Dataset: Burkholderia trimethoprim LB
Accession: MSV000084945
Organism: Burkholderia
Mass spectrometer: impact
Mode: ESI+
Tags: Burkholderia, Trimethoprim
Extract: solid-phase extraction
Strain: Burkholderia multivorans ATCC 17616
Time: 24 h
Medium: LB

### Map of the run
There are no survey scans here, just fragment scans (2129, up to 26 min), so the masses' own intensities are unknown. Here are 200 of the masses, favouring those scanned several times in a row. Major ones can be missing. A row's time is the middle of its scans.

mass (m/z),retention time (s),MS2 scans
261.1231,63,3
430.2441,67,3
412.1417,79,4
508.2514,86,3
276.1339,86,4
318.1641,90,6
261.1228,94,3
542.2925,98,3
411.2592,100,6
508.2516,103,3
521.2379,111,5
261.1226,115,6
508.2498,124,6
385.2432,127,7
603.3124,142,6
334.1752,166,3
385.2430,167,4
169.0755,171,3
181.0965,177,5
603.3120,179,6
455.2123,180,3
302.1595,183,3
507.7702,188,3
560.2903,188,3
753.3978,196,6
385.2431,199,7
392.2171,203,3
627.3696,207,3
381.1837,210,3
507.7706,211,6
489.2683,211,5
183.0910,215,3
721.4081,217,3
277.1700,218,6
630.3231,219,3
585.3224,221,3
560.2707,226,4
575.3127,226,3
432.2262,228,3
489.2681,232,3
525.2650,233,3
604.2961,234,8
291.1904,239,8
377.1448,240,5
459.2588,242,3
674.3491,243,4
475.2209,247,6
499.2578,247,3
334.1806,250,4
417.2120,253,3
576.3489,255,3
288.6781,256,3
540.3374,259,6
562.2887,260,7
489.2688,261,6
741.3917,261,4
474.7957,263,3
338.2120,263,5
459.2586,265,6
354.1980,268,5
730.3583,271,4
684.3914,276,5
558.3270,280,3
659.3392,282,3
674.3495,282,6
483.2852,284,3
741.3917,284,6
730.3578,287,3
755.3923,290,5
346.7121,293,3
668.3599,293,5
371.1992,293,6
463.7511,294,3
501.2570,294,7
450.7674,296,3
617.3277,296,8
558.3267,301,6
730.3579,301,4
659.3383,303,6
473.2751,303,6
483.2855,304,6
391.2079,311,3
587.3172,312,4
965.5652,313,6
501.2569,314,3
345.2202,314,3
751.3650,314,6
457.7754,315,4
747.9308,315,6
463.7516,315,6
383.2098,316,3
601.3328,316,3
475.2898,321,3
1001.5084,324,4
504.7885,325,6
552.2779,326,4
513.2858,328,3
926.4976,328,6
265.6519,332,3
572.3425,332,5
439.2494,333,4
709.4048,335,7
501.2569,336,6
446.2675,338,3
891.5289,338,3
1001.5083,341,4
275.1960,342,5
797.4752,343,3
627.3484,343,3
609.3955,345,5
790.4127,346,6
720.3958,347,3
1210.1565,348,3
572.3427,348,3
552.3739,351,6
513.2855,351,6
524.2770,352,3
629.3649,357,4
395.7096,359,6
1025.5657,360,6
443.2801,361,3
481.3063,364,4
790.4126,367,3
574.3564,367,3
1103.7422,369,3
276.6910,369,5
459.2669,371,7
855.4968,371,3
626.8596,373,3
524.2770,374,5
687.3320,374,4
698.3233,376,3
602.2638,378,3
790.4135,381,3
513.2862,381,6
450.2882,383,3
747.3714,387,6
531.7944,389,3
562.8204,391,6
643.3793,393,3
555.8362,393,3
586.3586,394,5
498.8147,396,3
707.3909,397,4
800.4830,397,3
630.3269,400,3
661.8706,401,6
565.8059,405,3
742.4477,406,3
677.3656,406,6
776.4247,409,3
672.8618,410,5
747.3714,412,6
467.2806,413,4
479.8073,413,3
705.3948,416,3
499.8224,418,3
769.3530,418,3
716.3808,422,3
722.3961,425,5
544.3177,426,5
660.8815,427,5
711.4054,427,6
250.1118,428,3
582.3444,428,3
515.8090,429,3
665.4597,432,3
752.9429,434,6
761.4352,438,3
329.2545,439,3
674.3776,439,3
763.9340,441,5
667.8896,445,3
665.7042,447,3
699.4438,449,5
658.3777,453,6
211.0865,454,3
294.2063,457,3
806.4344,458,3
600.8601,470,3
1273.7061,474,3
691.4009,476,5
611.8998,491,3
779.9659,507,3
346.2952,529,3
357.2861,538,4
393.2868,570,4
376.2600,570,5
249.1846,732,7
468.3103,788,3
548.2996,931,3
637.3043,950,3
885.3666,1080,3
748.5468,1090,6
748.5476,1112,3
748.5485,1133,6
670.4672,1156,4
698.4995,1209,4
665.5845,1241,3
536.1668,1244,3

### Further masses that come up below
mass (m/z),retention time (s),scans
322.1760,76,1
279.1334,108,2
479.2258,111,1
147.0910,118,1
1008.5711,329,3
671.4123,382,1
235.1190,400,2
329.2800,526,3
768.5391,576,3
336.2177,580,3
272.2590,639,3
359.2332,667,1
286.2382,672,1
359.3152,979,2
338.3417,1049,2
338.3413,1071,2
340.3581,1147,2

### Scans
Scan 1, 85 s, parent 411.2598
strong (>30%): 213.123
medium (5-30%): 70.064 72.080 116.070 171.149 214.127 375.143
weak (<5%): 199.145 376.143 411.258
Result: Likely CC(C)C(N)C(=O)NC(C(=O)N1CCCC1C(=O)N1CCCC1C(=O)O)C(C)C or a close isomer (C20H34N4O5, [M+H]+). Confidence 0.76.
Peak assignments:
m/z 70.064 C4H8N+
m/z 72.080 C4H10N+
m/z 116.070 C5H10NO2+
m/z 171.149 C9H19N2O+
m/z 213.123 C10H17N2O3+
m/z 411.258 C20H35N4O5+ precursor

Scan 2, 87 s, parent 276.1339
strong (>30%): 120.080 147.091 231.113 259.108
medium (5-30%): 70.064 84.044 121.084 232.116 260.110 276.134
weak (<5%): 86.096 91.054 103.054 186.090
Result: Likely Cyclo(S-Phe-S-Gln), NC(=O)CCC1NC(=O)C(Cc2ccccc2)NC1=O or a close isomer (C14H17N3O3, [M+H]+). Confidence 0.70.
Peak assignments:
m/z 70.064 C4H8N+
m/z 84.044 C4H6NO+
m/z 86.096 C5H12N+
m/z 147.091 C9H11N2+
m/z 231.113 C13H15N2O2+ (CH3NO lost)
m/z 259.108 C14H15N2O3+ (NH3 lost)
m/z 276.134 C14H18N3O3+ precursor

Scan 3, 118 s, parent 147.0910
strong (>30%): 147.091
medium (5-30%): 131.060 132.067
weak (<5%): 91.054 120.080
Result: [M+H]+ of C9H10N2, probably Dimethylbenzimidazole, Cc1cc2nc[nH]c2cc1C. Confidence 0.75. Class: Benzimidazoles.
Peak assignments:
m/z 91.054 C7H7+ (C2H4N2 lost)
m/z 131.060 C8H7N2+ (CH4 lost)
m/z 147.091 C9H11N2+ precursor
Chance of each structure for C9H10N2 [M+H]+:
Dimethylbenzimidazole, Cc1cc2nc[nH]c2cc1C (75%)
not listed (25%)

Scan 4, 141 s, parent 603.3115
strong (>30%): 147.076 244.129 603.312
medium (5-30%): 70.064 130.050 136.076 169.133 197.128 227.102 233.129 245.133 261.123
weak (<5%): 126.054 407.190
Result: Likely CC(C)C(N)C(=O)N1CCCC1C(=O)NC(Cc1ccc(O)cc1)C(=O)N1CCCC1C(=O)NC(CCC(N)=O)C(=O)O or a close isomer (C29H42N6O8, [M+H]+). Confidence 0.79. Class: Polypeptides.
Peak assignments:
m/z 70.064 C4H8N+
m/z 130.050 C5H8NO3+
m/z 136.076 C8H10NO+
m/z 147.076 C5H11N2O3+
m/z 169.133 C9H17N2O+
m/z 197.128 C10H17N2O2+
m/z 233.129 C13H17N2O2+
m/z 244.129 C10H18N3O4+
m/z 261.123 C14H17N2O3+
m/z 603.312 C29H43N6O8+ precursor

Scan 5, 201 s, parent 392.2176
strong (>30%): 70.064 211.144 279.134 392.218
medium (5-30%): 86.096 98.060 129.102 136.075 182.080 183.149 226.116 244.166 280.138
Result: Tentatively Ile-Pro-Tyr, CCC(C)C(N)C(=O)N1CCCC1C(=O)NC(Cc1ccc(O)cc1)C(=O)O or a related isomer (C20H29N3O5, [M+H]+). Confidence 0.53.
Peak assignments:
m/z 70.064 C4H8N+
m/z 86.096 C5H12N+
m/z 98.060 C5H8NO+
m/z 129.102 C6H13N2O+
m/z 136.075 C8H10NO+
m/z 182.080 C9H12NO3+
m/z 226.116 C10H16N3O3+
m/z 244.166 C11H22N3O3+
m/z 279.134 C14H19N2O4+
m/z 392.218 C20H30N3O5+ precursor
Chance of each structure for C20H29N3O5 [M+H]+:
Ile-Pro-Tyr, CCC(C)C(N)C(=O)N1CCCC1C(=O)NC(Cc1ccc(O)cc1)C(=O)O (29%)
Leu-Pro-Tyr, CC(C)CC(N)C(=O)N1CCCC1C(=O)NC(Cc1ccc(O)cc1)C(=O)O (15%)
not listed (56%)

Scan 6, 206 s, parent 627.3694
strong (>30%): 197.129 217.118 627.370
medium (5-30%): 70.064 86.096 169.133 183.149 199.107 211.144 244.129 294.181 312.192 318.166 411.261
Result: Tentatively CCC(C)C(NC(=O)C1CCCN1C(=O)C(N)C(C)C)C(=O)NC(C(=O)N1CCCC1C(=O)NC(C(=O)O)C(C)O)C(C)O or a related isomer (C29H50N6O9, [M+H]+). Confidence 0.52. Class: Polypeptides.
Peak assignments:
m/z 70.064 C4H8N+
m/z 86.096 C5H12N+
m/z 169.133 C9H17N2O+
m/z 197.129 C10H17N2O2+
m/z 199.107 C9H15N2O3+
m/z 244.129 C10H18N3O4+
m/z 294.181 C15H24N3O3+
m/z 627.370 C29H51N6O9+ precursor
Chance of each structure for C29H50N6O9 [M+H]+:
CCC(C)C(NC(=O)C1CCCN1C(=O)C(N)C(C)C)C(=O)NC(C(=O)N1CCCC1C(=O)NC(C(=O)O)C(C)O)C(C)O (12%)
CC(C)CC(NC(=O)C1CCCN1C(=O)C(N)C(C)C)C(=O)NC(C(=O)N1CCCC1C(=O)NC(C(=O)O)C(C)O)C(C)O (in silico) (3%)
not listed (85%)

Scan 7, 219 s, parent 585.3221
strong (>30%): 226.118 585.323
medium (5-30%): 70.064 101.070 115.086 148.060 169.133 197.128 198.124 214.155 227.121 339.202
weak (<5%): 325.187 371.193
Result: Tentatively CC(C)CC(NC(=O)C(CCC(N)=O)NC(=O)C1CCCN1C(=O)C(N)C(C)C)C(=O)NC(CCC(=O)O)C(=O)O or a related isomer (C26H44N6O9, [M+H]+). Confidence 0.52.
Peak assignments:
m/z 70.064 C4H8N+
m/z 101.070 C4H9N2O+
m/z 115.086 C5H11N2O+
m/z 169.133 C9H17N2O+
m/z 197.128 C10H17N2O2+
m/z 198.124 C9H16N3O2+
m/z 214.155 C10H20N3O2+
m/z 226.118 C10H16N3O3+
m/z 371.193 C16H27N4O6+
m/z 585.323 C26H45N6O9+ precursor
Chance of each structure for C26H44N6O9 [M+H]+:
CC(C)CC(NC(=O)C(CCC(N)=O)NC(=O)C1CCCN1C(=O)C(N)C(C)C)C(=O)NC(CCC(=O)O)C(=O)O (13%)
not listed (87%)

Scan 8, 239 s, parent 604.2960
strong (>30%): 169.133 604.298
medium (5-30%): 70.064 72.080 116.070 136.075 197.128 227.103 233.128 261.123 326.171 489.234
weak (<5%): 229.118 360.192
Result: Likely beta-casochemotide-1, CC(C)C(NC(=O)C1CCCN1C(=O)C(N)Cc1ccc(O)cc1)C(=O)NC(CCC(=O)O)C(=O)N1CCCC1C(=O)O or a close isomer (C29H41N5O9, [M+H]+). Confidence 0.77.
Peak assignments:
m/z 70.064 C4H8N+
m/z 72.080 C4H10N+
m/z 116.070 C5H10NO2+
m/z 136.075 C8H10NO+
m/z 169.133 C9H17N2O+
m/z 197.128 C10H17N2O2+
m/z 227.103 C10H15N2O4+
m/z 229.118 C10H17N2O4+
m/z 233.128 C13H17N2O2+
m/z 261.123 C14H17N2O3+
m/z 489.234 C24H33N4O7+
m/z 604.298 C29H42N5O9+ precursor

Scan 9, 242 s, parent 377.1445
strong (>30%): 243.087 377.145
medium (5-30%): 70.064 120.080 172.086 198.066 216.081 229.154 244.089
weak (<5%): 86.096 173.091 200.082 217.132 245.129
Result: Formula C17H20N4O6, ion [M+H]+. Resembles Riboflavin (Cc1cc2nc3c(=O)[nH]c(=O)nc-3n(CC(O)C(O)C(O)CO)c2cc1C) but not peak for peak; possibly an isomer.
Peak assignments:
m/z 172.086 C10H10N3+
m/z 198.066 C11H8N3O+
m/z 200.082 C11H10N3O+
m/z 216.081 C16H10N+
m/z 377.145 C17H21N4O6+ precursor

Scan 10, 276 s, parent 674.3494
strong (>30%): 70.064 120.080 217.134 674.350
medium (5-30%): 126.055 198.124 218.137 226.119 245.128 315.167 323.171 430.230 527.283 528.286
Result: Likely CC(C)C(NC(=O)C(CO)NC(=O)C(CCC(N)=O)NC(=O)C1CCCN1C(=O)C1CCCN1C(=O)C(N)Cc1ccccc1)C(=O)O or a close isomer (C32H47N7O9, [M+H]+). Confidence 0.77.
Peak assignments:
m/z 70.064 C4H8N+
m/z 126.055 C6H8NO2+
m/z 198.124 C9H16N3O2+
m/z 217.134 C13H17N2O+
m/z 226.119 C10H16N3O3+
m/z 245.128 C14H17N2O2+
m/z 674.350 C32H48N7O9+ precursor

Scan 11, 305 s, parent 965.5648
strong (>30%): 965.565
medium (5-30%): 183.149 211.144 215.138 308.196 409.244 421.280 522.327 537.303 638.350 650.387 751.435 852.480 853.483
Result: Tentatively CCC(C)C(N)C(=O)N1CCCC1C(=O)N1CCCC1C(=O)NC(CC(C)C)C(=O)NC(C(=O)NC(CCC(N)=O)C(=O)NC(C(=O)N1CCCC1C(=O)NC(C(=O)O)C(C)C)C(C)O)C(C)O or a related isomer (C45H76N10O13, [M+H]+). Confidence 0.52.
Peak assignments:
m/z 215.138 C10H19N2O3+
m/z 965.565 C45H77N10O13+ precursor

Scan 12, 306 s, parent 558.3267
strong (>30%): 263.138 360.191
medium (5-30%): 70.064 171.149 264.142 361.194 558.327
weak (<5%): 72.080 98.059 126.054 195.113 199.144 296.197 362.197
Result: Likely CC(C)C(N)C(=O)NC(C(=O)N1CCCC1C(=O)N1CCCC1C(=O)NC(Cc1ccccc1)C(=O)O)C(C)C or a close isomer (C29H43N5O6, [M+H]+). Confidence 0.79.
Peak assignments:
m/z 70.064 C4H8N+
m/z 126.054 C6H8NO2+
m/z 171.149 C9H19N2O+
m/z 263.138 C14H19N2O3+
m/z 360.191 C19H26N3O4+
m/z 558.327 C29H44N5O6+ precursor

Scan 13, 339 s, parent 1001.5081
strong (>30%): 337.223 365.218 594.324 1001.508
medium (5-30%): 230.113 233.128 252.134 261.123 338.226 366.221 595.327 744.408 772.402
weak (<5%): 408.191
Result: Tentatively CCC(C)C(NC(=O)C1CCCN1C(=O)CNC(=O)C1CCCN1C(=O)C(Cc1ccccc1)NC(=O)C1CCCN1C(=O)C(N)Cc1ccc(O)cc1)C(=O)N1CCCC1C(=O)NC(CC(N)=O)C(=O)O or a related isomer (C50H68N10O12, [M+H]+). Confidence 0.51.
Peak assignments:
m/z 233.128 C13H17N2O2+
m/z 252.134 C12H18N3O3+
m/z 261.123 C14H17N2O3+
m/z 1001.508 C50H69N10O12+ precursor
Chance of each structure for C50H68N10O12 [M+H]+:
CCC(C)C(NC(=O)C1CCCN1C(=O)CNC(=O)C1CCCN1C(=O)C(Cc1ccccc1)NC(=O)C1CCCN1C(=O)C(N)Cc1ccc(O)cc1)C(=O)N1CCCC1C(=O)NC(CC(N)=O)C(=O)O (38%)
not listed (62%)

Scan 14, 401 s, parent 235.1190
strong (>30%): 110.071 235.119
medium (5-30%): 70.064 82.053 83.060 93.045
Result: [M+H]+, C11H14N4O2, O=C1NC(Cc2cnc[nH]2)C(=O)N2CCCC12, Cyclo(his-pro) [level 2].
Peak assignments:
m/z 70.064 C4H8N+ pyrrolinium (proline/pyrrolidine immonium)
m/z 83.060 C4H7N2+ (*Cc1cnc[nH]1)
m/z 93.045 C5H5N2+
m/z 110.071 C5H8N3+ histidine immonium
m/z 235.119 C11H15N4O2+ precursor

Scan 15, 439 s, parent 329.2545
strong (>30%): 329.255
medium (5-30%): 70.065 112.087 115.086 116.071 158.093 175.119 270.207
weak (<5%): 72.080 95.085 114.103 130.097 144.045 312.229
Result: Neutral formula C16H32N4O3 ([M+H]+); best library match C10:0 N-Acyl Arginine, SMILES C(CCCC)CCCCC(=O)NC(CCCN=C(N)N)C(=O)O. A positional isomer or stereoisomer could give the same spectrum.
Peak assignments:
m/z 70.065 C4H8N+
m/z 72.080 C4H10N+
m/z 95.085 C7H11+
m/z 112.087 C5H10N3+
m/z 114.103 C5H12N3+
m/z 115.086 C5H11N2O+
m/z 116.071 C5H10NO2+
m/z 130.097 C5H12N3O+
m/z 158.093 C6H12N3O2+ (*C(CCCN=C(N)N)C(=O)O)
m/z 175.119 C6H15N4O2+ (*NC(CCCN=C(N)N)C(=O)O)
m/z 270.207 C15H28NO3+ (*CCCC(NC(=O)CCCCCCCCC)C(=O)O)
m/z 312.229 C16H30N3O3+ (NH3 lost)
m/z 329.255 C16H33N4O3+ precursor

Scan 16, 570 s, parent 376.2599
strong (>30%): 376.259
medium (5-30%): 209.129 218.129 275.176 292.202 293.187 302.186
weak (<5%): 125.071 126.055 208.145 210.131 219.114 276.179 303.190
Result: [M+H]+ of C21H33N3O3, probably CC(C)(C)C(=O)Nc1cc(NC(=O)C(C)(C)C)cc(NC(=O)C(C)(C)C)c1. Confidence 0.71. Class: Benzene and substituted derivatives.
Peak assignments:
m/z 125.071 C6H9N2O+
m/z 126.055 C6H8NO2+
m/z 208.145 C11H18N3O+
m/z 209.129 C11H17N2O2+
m/z 218.129 C12H16N3O+
m/z 219.114 C12H15N2O2+
m/z 275.176 C16H23N2O2+ (*c1cc(NC(=O)C(C)(C)C)cc(NC(=O)C(C)(C)C)c1)
m/z 302.186 C17H24N3O2+ (C4H10O lost)
m/z 376.259 C21H34N3O3+ precursor
Chance of each structure for C21H33N3O3 [M+H]+:
CC(C)(C)C(=O)Nc1cc(NC(=O)C(C)(C)C)cc(NC(=O)C(C)(C)C)c1 (71%)
not listed (29%)

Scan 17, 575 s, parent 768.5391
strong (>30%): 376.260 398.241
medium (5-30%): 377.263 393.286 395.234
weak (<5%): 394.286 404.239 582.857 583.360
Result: Tentatively CC(C)(C)C(=O)Nc1cc(NC(=O)C(C)(C)C)cc(NC(=O)C(C)(C)C)c1 (C21H33N3O3, [2M+NH4]+). Confidence 0.63. Class: Benzene and substituted derivatives. Another ion of the same compound would help confirm this.

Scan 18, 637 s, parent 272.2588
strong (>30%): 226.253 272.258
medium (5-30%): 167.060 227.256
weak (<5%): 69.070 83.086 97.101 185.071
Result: Tentatively 2-aminohexadecanoic acid, CCCCCCCCCCCCCCC(N)C(=O)O or a related isomer (C16H33NO2, [M+H]+). Confidence 0.53. Class: Carboxylic acids and derivatives.
Peak assignments:
m/z 83.086 C6H11+
m/z 226.253 C15H32N+ (CH2O2 lost)
m/z 272.258 C16H34NO2+ precursor

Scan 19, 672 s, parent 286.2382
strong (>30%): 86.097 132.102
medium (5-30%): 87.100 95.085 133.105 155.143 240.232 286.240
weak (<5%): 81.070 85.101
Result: Tentatively 2-(decanoylamino)hexanoic acid, CCCCCCCCCC(=O)NC(CCCC)C(=O)O or a related isomer (C16H31NO3, [M+H]+). Confidence 0.51.
Peak assignments:
m/z 85.101 C6H13+
m/z 86.097 C5H12N+
m/z 95.085 C7H11+
m/z 132.102 C6H14NO2+
m/z 155.143 C10H19O+
m/z 240.232 C15H30NO+ (CH2O2 lost)
m/z 286.240 C16H32NO3+ precursor

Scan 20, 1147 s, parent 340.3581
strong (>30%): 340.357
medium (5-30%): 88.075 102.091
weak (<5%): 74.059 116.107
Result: Tentatively Docosanamide, CCCCCCCCCCCCCCCCCCCCCC(N)=O or a related isomer (C22H45NO, [M+H]+). Confidence 0.69.
Peak assignments:
m/z 74.059 C3H8NO+
m/z 88.075 C4H10NO+
m/z 102.091 C5H12NO+
m/z 116.107 C6H14NO+
m/z 340.357 C22H46NO+ precursor

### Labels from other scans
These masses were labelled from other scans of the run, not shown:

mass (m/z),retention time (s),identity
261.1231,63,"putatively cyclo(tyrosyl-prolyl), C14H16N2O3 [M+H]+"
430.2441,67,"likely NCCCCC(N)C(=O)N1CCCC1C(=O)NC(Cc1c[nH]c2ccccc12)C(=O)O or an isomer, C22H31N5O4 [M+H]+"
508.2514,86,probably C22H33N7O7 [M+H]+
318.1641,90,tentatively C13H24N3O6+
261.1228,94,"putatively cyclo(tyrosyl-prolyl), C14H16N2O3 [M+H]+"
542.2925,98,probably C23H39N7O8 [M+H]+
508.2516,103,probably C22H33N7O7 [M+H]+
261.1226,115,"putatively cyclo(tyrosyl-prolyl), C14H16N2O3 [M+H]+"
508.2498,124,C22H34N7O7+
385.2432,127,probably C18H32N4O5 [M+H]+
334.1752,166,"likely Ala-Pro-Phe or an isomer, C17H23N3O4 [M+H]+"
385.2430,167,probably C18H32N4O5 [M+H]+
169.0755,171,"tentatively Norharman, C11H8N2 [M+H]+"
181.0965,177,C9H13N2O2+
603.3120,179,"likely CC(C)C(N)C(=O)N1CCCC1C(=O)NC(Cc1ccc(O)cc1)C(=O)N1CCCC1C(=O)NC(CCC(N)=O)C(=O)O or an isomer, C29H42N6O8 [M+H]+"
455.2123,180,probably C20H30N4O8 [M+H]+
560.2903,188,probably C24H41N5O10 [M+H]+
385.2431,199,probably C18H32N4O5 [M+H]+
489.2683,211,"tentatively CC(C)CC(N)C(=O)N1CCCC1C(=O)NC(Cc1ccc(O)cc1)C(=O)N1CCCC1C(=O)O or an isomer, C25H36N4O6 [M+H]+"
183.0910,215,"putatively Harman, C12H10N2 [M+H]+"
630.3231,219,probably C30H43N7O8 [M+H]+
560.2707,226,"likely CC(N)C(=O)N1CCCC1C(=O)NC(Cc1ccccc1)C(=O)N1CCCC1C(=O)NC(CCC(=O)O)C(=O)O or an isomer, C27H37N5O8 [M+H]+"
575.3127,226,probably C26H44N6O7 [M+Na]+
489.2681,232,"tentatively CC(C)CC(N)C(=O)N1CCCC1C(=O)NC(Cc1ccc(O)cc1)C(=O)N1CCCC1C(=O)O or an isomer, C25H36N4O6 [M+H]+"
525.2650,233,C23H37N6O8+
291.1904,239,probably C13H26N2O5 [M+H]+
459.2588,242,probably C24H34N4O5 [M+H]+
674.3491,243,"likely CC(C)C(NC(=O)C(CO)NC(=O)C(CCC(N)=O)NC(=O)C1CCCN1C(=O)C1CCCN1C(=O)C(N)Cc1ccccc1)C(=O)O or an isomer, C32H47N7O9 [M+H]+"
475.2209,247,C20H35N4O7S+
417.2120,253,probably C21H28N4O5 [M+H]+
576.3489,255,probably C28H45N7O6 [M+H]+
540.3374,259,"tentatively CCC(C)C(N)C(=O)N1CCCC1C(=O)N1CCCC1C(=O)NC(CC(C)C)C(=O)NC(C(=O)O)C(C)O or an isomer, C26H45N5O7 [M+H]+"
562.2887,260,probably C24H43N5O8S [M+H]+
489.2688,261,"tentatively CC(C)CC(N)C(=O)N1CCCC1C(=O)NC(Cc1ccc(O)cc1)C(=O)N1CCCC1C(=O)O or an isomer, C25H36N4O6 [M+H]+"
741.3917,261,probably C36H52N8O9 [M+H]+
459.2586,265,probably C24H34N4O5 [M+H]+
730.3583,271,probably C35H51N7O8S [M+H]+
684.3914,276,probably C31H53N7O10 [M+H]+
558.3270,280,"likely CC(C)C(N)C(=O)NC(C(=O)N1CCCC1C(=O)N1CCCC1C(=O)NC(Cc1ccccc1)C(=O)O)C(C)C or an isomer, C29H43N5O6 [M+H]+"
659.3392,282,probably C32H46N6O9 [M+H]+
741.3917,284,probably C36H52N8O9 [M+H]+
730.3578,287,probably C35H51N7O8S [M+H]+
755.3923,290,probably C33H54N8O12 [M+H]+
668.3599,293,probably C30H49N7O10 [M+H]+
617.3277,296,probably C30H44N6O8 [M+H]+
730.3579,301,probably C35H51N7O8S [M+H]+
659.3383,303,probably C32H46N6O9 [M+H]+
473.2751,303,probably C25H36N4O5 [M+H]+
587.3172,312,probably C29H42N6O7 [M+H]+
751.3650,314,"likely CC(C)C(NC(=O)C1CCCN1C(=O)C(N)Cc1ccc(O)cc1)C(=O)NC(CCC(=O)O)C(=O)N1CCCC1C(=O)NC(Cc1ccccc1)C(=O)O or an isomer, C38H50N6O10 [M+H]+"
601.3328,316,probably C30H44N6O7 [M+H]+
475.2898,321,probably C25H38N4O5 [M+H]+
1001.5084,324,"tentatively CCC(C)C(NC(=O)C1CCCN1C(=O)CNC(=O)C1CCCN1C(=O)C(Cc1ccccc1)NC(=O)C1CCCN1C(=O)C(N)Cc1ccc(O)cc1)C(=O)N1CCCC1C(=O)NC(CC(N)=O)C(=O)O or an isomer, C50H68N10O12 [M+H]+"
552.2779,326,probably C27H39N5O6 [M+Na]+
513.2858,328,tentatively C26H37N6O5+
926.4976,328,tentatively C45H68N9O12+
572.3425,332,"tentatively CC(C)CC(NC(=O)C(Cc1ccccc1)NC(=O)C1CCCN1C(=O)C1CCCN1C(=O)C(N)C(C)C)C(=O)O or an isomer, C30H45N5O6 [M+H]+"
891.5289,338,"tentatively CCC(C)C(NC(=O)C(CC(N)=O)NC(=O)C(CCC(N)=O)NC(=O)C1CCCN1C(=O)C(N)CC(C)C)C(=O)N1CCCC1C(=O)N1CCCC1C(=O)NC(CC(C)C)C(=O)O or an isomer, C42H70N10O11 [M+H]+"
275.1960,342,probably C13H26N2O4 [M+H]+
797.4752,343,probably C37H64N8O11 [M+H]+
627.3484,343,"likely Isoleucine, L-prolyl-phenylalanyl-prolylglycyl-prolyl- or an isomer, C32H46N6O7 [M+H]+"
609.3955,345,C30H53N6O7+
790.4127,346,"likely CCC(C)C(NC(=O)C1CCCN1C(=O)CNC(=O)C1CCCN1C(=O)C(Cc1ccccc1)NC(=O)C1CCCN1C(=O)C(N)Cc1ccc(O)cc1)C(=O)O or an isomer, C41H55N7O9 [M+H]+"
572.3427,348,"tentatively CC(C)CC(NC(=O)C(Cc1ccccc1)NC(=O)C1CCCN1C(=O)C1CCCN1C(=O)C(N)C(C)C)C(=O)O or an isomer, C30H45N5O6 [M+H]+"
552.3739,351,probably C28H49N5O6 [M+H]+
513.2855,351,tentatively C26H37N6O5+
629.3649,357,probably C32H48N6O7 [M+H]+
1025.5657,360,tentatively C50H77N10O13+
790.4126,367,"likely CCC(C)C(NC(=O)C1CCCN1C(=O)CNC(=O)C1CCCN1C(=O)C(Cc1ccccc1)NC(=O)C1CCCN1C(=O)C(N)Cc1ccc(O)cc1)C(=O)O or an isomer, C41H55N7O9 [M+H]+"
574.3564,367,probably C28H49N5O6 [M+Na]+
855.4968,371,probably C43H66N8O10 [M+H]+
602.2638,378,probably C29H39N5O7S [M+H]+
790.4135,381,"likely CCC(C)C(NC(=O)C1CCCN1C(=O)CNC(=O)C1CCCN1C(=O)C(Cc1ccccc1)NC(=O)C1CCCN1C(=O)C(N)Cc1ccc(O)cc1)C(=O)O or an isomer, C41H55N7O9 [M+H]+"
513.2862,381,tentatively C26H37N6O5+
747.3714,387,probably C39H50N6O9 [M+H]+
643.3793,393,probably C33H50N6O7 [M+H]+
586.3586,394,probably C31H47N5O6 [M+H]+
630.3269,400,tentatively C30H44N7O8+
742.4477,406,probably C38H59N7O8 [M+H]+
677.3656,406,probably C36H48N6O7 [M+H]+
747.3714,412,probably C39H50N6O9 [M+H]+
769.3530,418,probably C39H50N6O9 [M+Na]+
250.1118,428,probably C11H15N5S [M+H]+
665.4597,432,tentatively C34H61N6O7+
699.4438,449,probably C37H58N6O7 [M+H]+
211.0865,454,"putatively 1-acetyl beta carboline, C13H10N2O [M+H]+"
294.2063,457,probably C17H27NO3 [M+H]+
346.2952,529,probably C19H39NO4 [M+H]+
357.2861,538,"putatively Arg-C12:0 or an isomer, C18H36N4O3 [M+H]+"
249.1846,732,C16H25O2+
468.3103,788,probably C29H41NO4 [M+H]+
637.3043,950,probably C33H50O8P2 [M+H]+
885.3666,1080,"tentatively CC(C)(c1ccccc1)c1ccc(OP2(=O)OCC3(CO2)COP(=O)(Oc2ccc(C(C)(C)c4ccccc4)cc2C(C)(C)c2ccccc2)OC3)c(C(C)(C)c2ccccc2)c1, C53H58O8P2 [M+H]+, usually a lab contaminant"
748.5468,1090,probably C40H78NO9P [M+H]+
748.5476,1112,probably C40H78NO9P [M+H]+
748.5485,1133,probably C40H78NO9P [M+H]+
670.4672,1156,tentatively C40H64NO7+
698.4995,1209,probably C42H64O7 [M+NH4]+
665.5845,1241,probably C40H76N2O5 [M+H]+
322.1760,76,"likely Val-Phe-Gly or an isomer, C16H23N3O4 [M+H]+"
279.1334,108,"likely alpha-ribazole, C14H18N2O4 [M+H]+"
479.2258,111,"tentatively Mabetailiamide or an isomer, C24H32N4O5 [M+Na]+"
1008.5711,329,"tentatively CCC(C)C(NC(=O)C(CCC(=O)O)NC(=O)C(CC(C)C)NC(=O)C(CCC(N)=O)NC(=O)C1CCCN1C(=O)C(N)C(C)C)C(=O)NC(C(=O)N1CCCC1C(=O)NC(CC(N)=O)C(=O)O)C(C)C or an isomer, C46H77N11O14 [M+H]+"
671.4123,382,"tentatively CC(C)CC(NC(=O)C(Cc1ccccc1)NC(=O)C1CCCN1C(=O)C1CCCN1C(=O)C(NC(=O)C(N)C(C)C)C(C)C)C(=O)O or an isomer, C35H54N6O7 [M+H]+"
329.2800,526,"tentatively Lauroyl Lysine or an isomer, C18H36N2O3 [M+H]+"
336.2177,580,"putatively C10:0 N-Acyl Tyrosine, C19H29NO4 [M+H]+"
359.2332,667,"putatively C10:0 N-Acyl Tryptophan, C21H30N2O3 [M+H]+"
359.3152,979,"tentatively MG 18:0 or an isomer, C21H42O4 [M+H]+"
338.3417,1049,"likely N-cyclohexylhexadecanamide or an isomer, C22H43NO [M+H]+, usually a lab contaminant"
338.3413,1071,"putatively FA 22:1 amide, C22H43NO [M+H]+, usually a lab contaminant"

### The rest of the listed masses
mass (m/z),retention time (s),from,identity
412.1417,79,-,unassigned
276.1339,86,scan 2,"likely Cyclo(S-Phe-S-Gln) or an isomer, C14H17N3O3 [M+H]+"
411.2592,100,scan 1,"likely CC(C)C(N)C(=O)NC(C(=O)N1CCCC1C(=O)N1CCCC1C(=O)O)C(C)C or an isomer, C20H34N4O5 [M+H]+"
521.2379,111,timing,probably [2M+H]+ of the molecule that gives 261.1226 (putatively cyclo(tyrosyl-prolyl))
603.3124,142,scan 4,"likely CC(C)C(N)C(=O)N1CCCC1C(=O)NC(Cc1ccc(O)cc1)C(=O)N1CCCC1C(=O)NC(CCC(N)=O)C(=O)O or an isomer, C29H42N6O8 [M+H]+"
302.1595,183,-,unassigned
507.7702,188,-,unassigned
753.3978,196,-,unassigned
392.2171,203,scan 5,"tentatively Ile-Pro-Tyr or an isomer, C20H29N3O5 [M+H]+"
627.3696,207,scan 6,"tentatively CCC(C)C(NC(=O)C1CCCN1C(=O)C(N)C(C)C)C(=O)NC(C(=O)N1CCCC1C(=O)NC(C(=O)O)C(C)O)C(C)O or an isomer, C29H50N6O9 [M+H]+"
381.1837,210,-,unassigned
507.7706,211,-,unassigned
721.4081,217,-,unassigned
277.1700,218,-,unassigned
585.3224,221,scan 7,"tentatively CC(C)CC(NC(=O)C(CCC(N)=O)NC(=O)C1CCCN1C(=O)C(N)C(C)C)C(=O)NC(CCC(=O)O)C(=O)O or an isomer, C26H44N6O9 [M+H]+"
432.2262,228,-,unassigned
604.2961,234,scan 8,"likely beta-casochemotide-1 or an isomer, C29H41N5O9 [M+H]+"
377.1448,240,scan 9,"tentatively Riboflavin or an isomer, C17H20N4O6 [M+H]+"
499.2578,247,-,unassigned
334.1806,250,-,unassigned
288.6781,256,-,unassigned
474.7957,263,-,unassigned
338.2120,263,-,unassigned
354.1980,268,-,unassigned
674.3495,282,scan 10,"likely CC(C)C(NC(=O)C(CO)NC(=O)C(CCC(N)=O)NC(=O)C1CCCN1C(=O)C1CCCN1C(=O)C(N)Cc1ccccc1)C(=O)O or an isomer, C32H47N7O9 [M+H]+"
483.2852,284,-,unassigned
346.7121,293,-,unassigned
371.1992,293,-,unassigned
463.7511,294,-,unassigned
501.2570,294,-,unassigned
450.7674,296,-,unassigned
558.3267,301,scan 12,"likely CC(C)C(N)C(=O)NC(C(=O)N1CCCC1C(=O)N1CCCC1C(=O)NC(Cc1ccccc1)C(=O)O)C(C)C or an isomer, C29H43N5O6 [M+H]+"
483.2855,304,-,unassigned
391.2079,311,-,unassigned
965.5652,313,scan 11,"tentatively CCC(C)C(N)C(=O)N1CCCC1C(=O)N1CCCC1C(=O)NC(CC(C)C)C(=O)NC(C(=O)NC(CCC(N)=O)C(=O)NC(C(=O)N1CCCC1C(=O)NC(C(=O)O)C(C)C)C(C)O)C(C)O or an isomer, C45H76N10O13 [M+H]+"
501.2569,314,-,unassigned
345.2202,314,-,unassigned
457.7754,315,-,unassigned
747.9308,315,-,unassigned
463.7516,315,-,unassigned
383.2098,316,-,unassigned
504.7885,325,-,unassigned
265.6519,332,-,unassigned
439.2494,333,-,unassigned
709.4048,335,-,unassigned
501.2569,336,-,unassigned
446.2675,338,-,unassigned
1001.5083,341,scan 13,"tentatively CCC(C)C(NC(=O)C1CCCN1C(=O)CNC(=O)C1CCCN1C(=O)C(Cc1ccccc1)NC(=O)C1CCCN1C(=O)C(N)Cc1ccc(O)cc1)C(=O)N1CCCC1C(=O)NC(CC(N)=O)C(=O)O or an isomer, C50H68N10O12 [M+H]+"
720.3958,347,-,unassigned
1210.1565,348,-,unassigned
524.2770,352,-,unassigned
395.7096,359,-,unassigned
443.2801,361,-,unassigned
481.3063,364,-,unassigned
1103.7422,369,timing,probably [2M+H]+ of the molecule that gives 574.3564 (C28H49N5O6)
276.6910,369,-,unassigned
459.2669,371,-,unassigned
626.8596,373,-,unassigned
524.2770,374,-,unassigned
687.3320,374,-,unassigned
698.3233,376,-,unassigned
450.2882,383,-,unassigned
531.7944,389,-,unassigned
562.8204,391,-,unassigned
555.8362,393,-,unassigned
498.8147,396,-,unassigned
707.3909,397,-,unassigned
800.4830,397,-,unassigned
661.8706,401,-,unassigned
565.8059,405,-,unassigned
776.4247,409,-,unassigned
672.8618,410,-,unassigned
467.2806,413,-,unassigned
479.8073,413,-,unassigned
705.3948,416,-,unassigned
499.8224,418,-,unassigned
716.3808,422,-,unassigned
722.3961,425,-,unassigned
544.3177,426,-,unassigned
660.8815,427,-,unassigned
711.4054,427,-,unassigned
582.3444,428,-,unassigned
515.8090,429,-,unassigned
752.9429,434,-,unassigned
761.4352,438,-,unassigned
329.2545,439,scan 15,"putatively C10:0 N-Acyl Arginine, C16H32N4O3 [M+H]+"
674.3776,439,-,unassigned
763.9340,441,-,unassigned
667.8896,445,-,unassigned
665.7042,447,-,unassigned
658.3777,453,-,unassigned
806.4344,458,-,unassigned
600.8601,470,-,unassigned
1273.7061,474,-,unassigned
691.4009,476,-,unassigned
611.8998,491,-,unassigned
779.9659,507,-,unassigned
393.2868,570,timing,"probably [M+NH4]+ of the molecule that gives 376.2600 (C21H33N3O3), usually a lab contaminant"
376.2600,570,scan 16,"likely CC(C)(C)C(=O)Nc1cc(NC(=O)C(C)(C)C)cc(NC(=O)C(C)(C)C)c1, C21H33N3O3 [M+H]+, usually a lab contaminant"
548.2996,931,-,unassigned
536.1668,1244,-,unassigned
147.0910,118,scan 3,"likely Dimethylbenzimidazole, C9H10N2 [M+H]+"
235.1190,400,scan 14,"putatively Cyclo(his-pro), C11H14N4O2 [M+H]+"
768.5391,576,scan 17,"tentatively CC(C)(C)C(=O)Nc1cc(NC(=O)C(C)(C)C)cc(NC(=O)C(C)(C)C)c1, C21H33N3O3 [2M+NH4]+, usually a lab contaminant"
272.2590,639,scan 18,"tentatively 2-aminohexadecanoic acid or an isomer, C16H33NO2 [M+H]+"
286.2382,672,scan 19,"tentatively 2-(decanoylamino)hexanoic acid or an isomer, C16H31NO3 [M+H]+"
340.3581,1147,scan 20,"tentatively Docosanamide or an isomer, C22H45NO [M+H]+, usually a lab contaminant"

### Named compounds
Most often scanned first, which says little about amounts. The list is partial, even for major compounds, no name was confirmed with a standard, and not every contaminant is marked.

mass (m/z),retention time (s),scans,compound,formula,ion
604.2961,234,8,likely beta-casochemotide-1 or an isomer,C29H41N5O9,[M+H]+
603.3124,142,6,likely CC(C)C(N)C(=O)N1CCCC1C(=O)NC(Cc1ccc(O)cc1)C(=O)N1CCCC1C(=O)NC(CCC(N)=O)C(=O)O or an isomer,C29H42N6O8,[M+H]+
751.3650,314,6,likely CC(C)C(NC(=O)C1CCCN1C(=O)C(N)Cc1ccc(O)cc1)C(=O)NC(CCC(=O)O)C(=O)N1CCCC1C(=O)NC(Cc1ccccc1)C(=O)O or an isomer,C38H50N6O10,[M+H]+
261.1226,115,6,putatively cyclo(tyrosyl-prolyl),C14H16N2O3,[M+H]+
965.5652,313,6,tentatively CCC(C)C(N)C(=O)N1CCCC1C(=O)N1CCCC1C(=O)NC(CC(C)C)C(=O)NC(C(=O)NC(CCC(N)=O)C(=O)NC(C(=O)N1CCCC1C(=O)NC(C(=O)O)C(C)C)C(C)O)C(C)O or an isomer,C45H76N10O13,[M+H]+
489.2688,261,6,tentatively CC(C)CC(N)C(=O)N1CCCC1C(=O)NC(Cc1ccc(O)cc1)C(=O)N1CCCC1C(=O)O or an isomer,C25H36N4O6,[M+H]+
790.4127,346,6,likely CCC(C)C(NC(=O)C1CCCN1C(=O)CNC(=O)C1CCCN1C(=O)C(Cc1ccccc1)NC(=O)C1CCCN1C(=O)C(N)Cc1ccc(O)cc1)C(=O)O or an isomer,C41H55N7O9,[M+H]+
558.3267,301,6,likely CC(C)C(N)C(=O)NC(C(=O)N1CCCC1C(=O)N1CCCC1C(=O)NC(Cc1ccccc1)C(=O)O)C(C)C or an isomer,C29H43N5O6,[M+H]+
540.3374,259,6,tentatively CCC(C)C(N)C(=O)N1CCCC1C(=O)N1CCCC1C(=O)NC(CC(C)C)C(=O)NC(C(=O)O)C(C)O or an isomer,C26H45N5O7,[M+H]+
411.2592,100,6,likely CC(C)C(N)C(=O)NC(C(=O)N1CCCC1C(=O)N1CCCC1C(=O)O)C(C)C or an isomer,C20H34N4O5,[M+H]+
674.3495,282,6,likely CC(C)C(NC(=O)C(CO)NC(=O)C(CCC(N)=O)NC(=O)C1CCCN1C(=O)C1CCCN1C(=O)C(N)Cc1ccccc1)C(=O)O or an isomer,C32H47N7O9,[M+H]+
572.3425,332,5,tentatively CC(C)CC(NC(=O)C(Cc1ccccc1)NC(=O)C1CCCN1C(=O)C1CCCN1C(=O)C(N)C(C)C)C(=O)O or an isomer,C30H45N5O6,[M+H]+
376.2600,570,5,"likely CC(C)(C)C(=O)Nc1cc(NC(=O)C(C)(C)C)cc(NC(=O)C(C)(C)C)c1, usually a lab contaminant",C21H33N3O3,[M+H]+
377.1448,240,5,tentatively Riboflavin or an isomer,C17H20N4O6,[M+H]+
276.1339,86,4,likely Cyclo(S-Phe-S-Gln) or an isomer,C14H17N3O3,[M+H]+
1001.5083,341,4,tentatively CCC(C)C(NC(=O)C1CCCN1C(=O)CNC(=O)C1CCCN1C(=O)C(Cc1ccccc1)NC(=O)C1CCCN1C(=O)C(N)Cc1ccc(O)cc1)C(=O)N1CCCC1C(=O)NC(CC(N)=O)C(=O)O or an isomer,C50H68N10O12,[M+H]+
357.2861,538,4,putatively Arg-C12:0 or an isomer,C18H36N4O3,[M+H]+
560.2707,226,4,likely CC(N)C(=O)N1CCCC1C(=O)NC(Cc1ccccc1)C(=O)N1CCCC1C(=O)NC(CCC(=O)O)C(=O)O or an isomer,C27H37N5O8,[M+H]+
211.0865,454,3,putatively 1-acetyl beta carboline,C13H10N2O,[M+H]+
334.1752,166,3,likely Ala-Pro-Phe or an isomer,C17H23N3O4,[M+H]+
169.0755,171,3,tentatively Norharman,C11H8N2,[M+H]+
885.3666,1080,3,"tentatively CC(C)(c1ccccc1)c1ccc(OP2(=O)OCC3(CO2)COP(=O)(Oc2ccc(C(C)(C)c4ccccc4)cc2C(C)(C)c2ccccc2)OC3)c(C(C)(C)c2ccccc2)c1, usually a lab contaminant",C53H58O8P2,[M+H]+
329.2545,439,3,putatively C10:0 N-Acyl Arginine,C16H32N4O3,[M+H]+
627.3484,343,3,"likely Isoleucine, L-prolyl-phenylalanyl-prolylglycyl-prolyl- or an isomer",C32H46N6O7,[M+H]+
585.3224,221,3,tentatively CC(C)CC(NC(=O)C(CCC(N)=O)NC(=O)C1CCCN1C(=O)C(N)C(C)C)C(=O)NC(CCC(=O)O)C(=O)O or an isomer,C26H44N6O9,[M+H]+
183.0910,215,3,putatively Harman,C12H10N2,[M+H]+
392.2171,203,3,tentatively Ile-Pro-Tyr or an isomer,C20H29N3O5,[M+H]+
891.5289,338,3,tentatively CCC(C)C(NC(=O)C(CC(N)=O)NC(=O)C(CCC(N)=O)NC(=O)C1CCCN1C(=O)C(N)CC(C)C)C(=O)N1CCCC1C(=O)N1CCCC1C(=O)NC(CC(C)C)C(=O)O or an isomer,C42H70N10O11,[M+H]+
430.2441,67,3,likely NCCCCC(N)C(=O)N1CCCC1C(=O)NC(Cc1c[nH]c2ccccc12)C(=O)O or an isomer,C22H31N5O4,[M+H]+
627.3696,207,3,tentatively CCC(C)C(NC(=O)C1CCCN1C(=O)C(N)C(C)C)C(=O)NC(C(=O)N1CCCC1C(=O)NC(C(=O)O)C(C)O)C(C)O or an isomer,C29H50N6O9,[M+H]+
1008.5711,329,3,tentatively CCC(C)C(NC(=O)C(CCC(=O)O)NC(=O)C(CC(C)C)NC(=O)C(CCC(N)=O)NC(=O)C1CCCN1C(=O)C(N)C(C)C)C(=O)NC(C(=O)N1CCCC1C(=O)NC(CC(N)=O)C(=O)O)C(C)C or an isomer,C46H77N11O14,[M+H]+
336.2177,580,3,putatively C10:0 N-Acyl Tyrosine,C19H29NO4,[M+H]+
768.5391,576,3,"tentatively CC(C)(C)C(=O)Nc1cc(NC(=O)C(C)(C)C)cc(NC(=O)C(C)(C)C)c1, usually a lab contaminant",C21H33N3O3,[2M+NH4]+
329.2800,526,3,tentatively Lauroyl Lysine or an isomer,C18H36N2O3,[M+H]+
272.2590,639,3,tentatively 2-aminohexadecanoic acid or an isomer,C16H33NO2,[M+H]+
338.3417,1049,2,"likely N-cyclohexylhexadecanamide or an isomer, usually a lab contaminant",C22H43NO,[M+H]+
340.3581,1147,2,"tentatively Docosanamide or an isomer, usually a lab contaminant",C22H45NO,[M+H]+
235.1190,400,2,putatively Cyclo(his-pro),C11H14N4O2,[M+H]+
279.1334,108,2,likely alpha-ribazole,C14H18N2O4,[M+H]+
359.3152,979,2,tentatively MG 18:0 or an isomer,C21H42O4,[M+H]+
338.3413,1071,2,"putatively FA 22:1 amide, usually a lab contaminant",C22H43NO,[M+H]+
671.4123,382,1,tentatively CC(C)CC(NC(=O)C(Cc1ccccc1)NC(=O)C1CCCN1C(=O)C1CCCN1C(=O)C(NC(=O)C(N)C(C)C)C(C)C)C(=O)O or an isomer,C35H54N6O7,[M+H]+
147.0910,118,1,likely Dimethylbenzimidazole,C9H10N2,[M+H]+
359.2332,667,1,putatively C10:0 N-Acyl Tryptophan,C21H30N2O3,[M+H]+
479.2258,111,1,tentatively Mabetailiamide or an isomer,C24H32N4O5,[M+Na]+
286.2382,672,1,tentatively 2-(decanoylamino)hexanoic acid or an isomer,C16H31NO3,[M+H]+
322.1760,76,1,likely Val-Phe-Gly or an isomer,C16H23N3O4,[M+H]+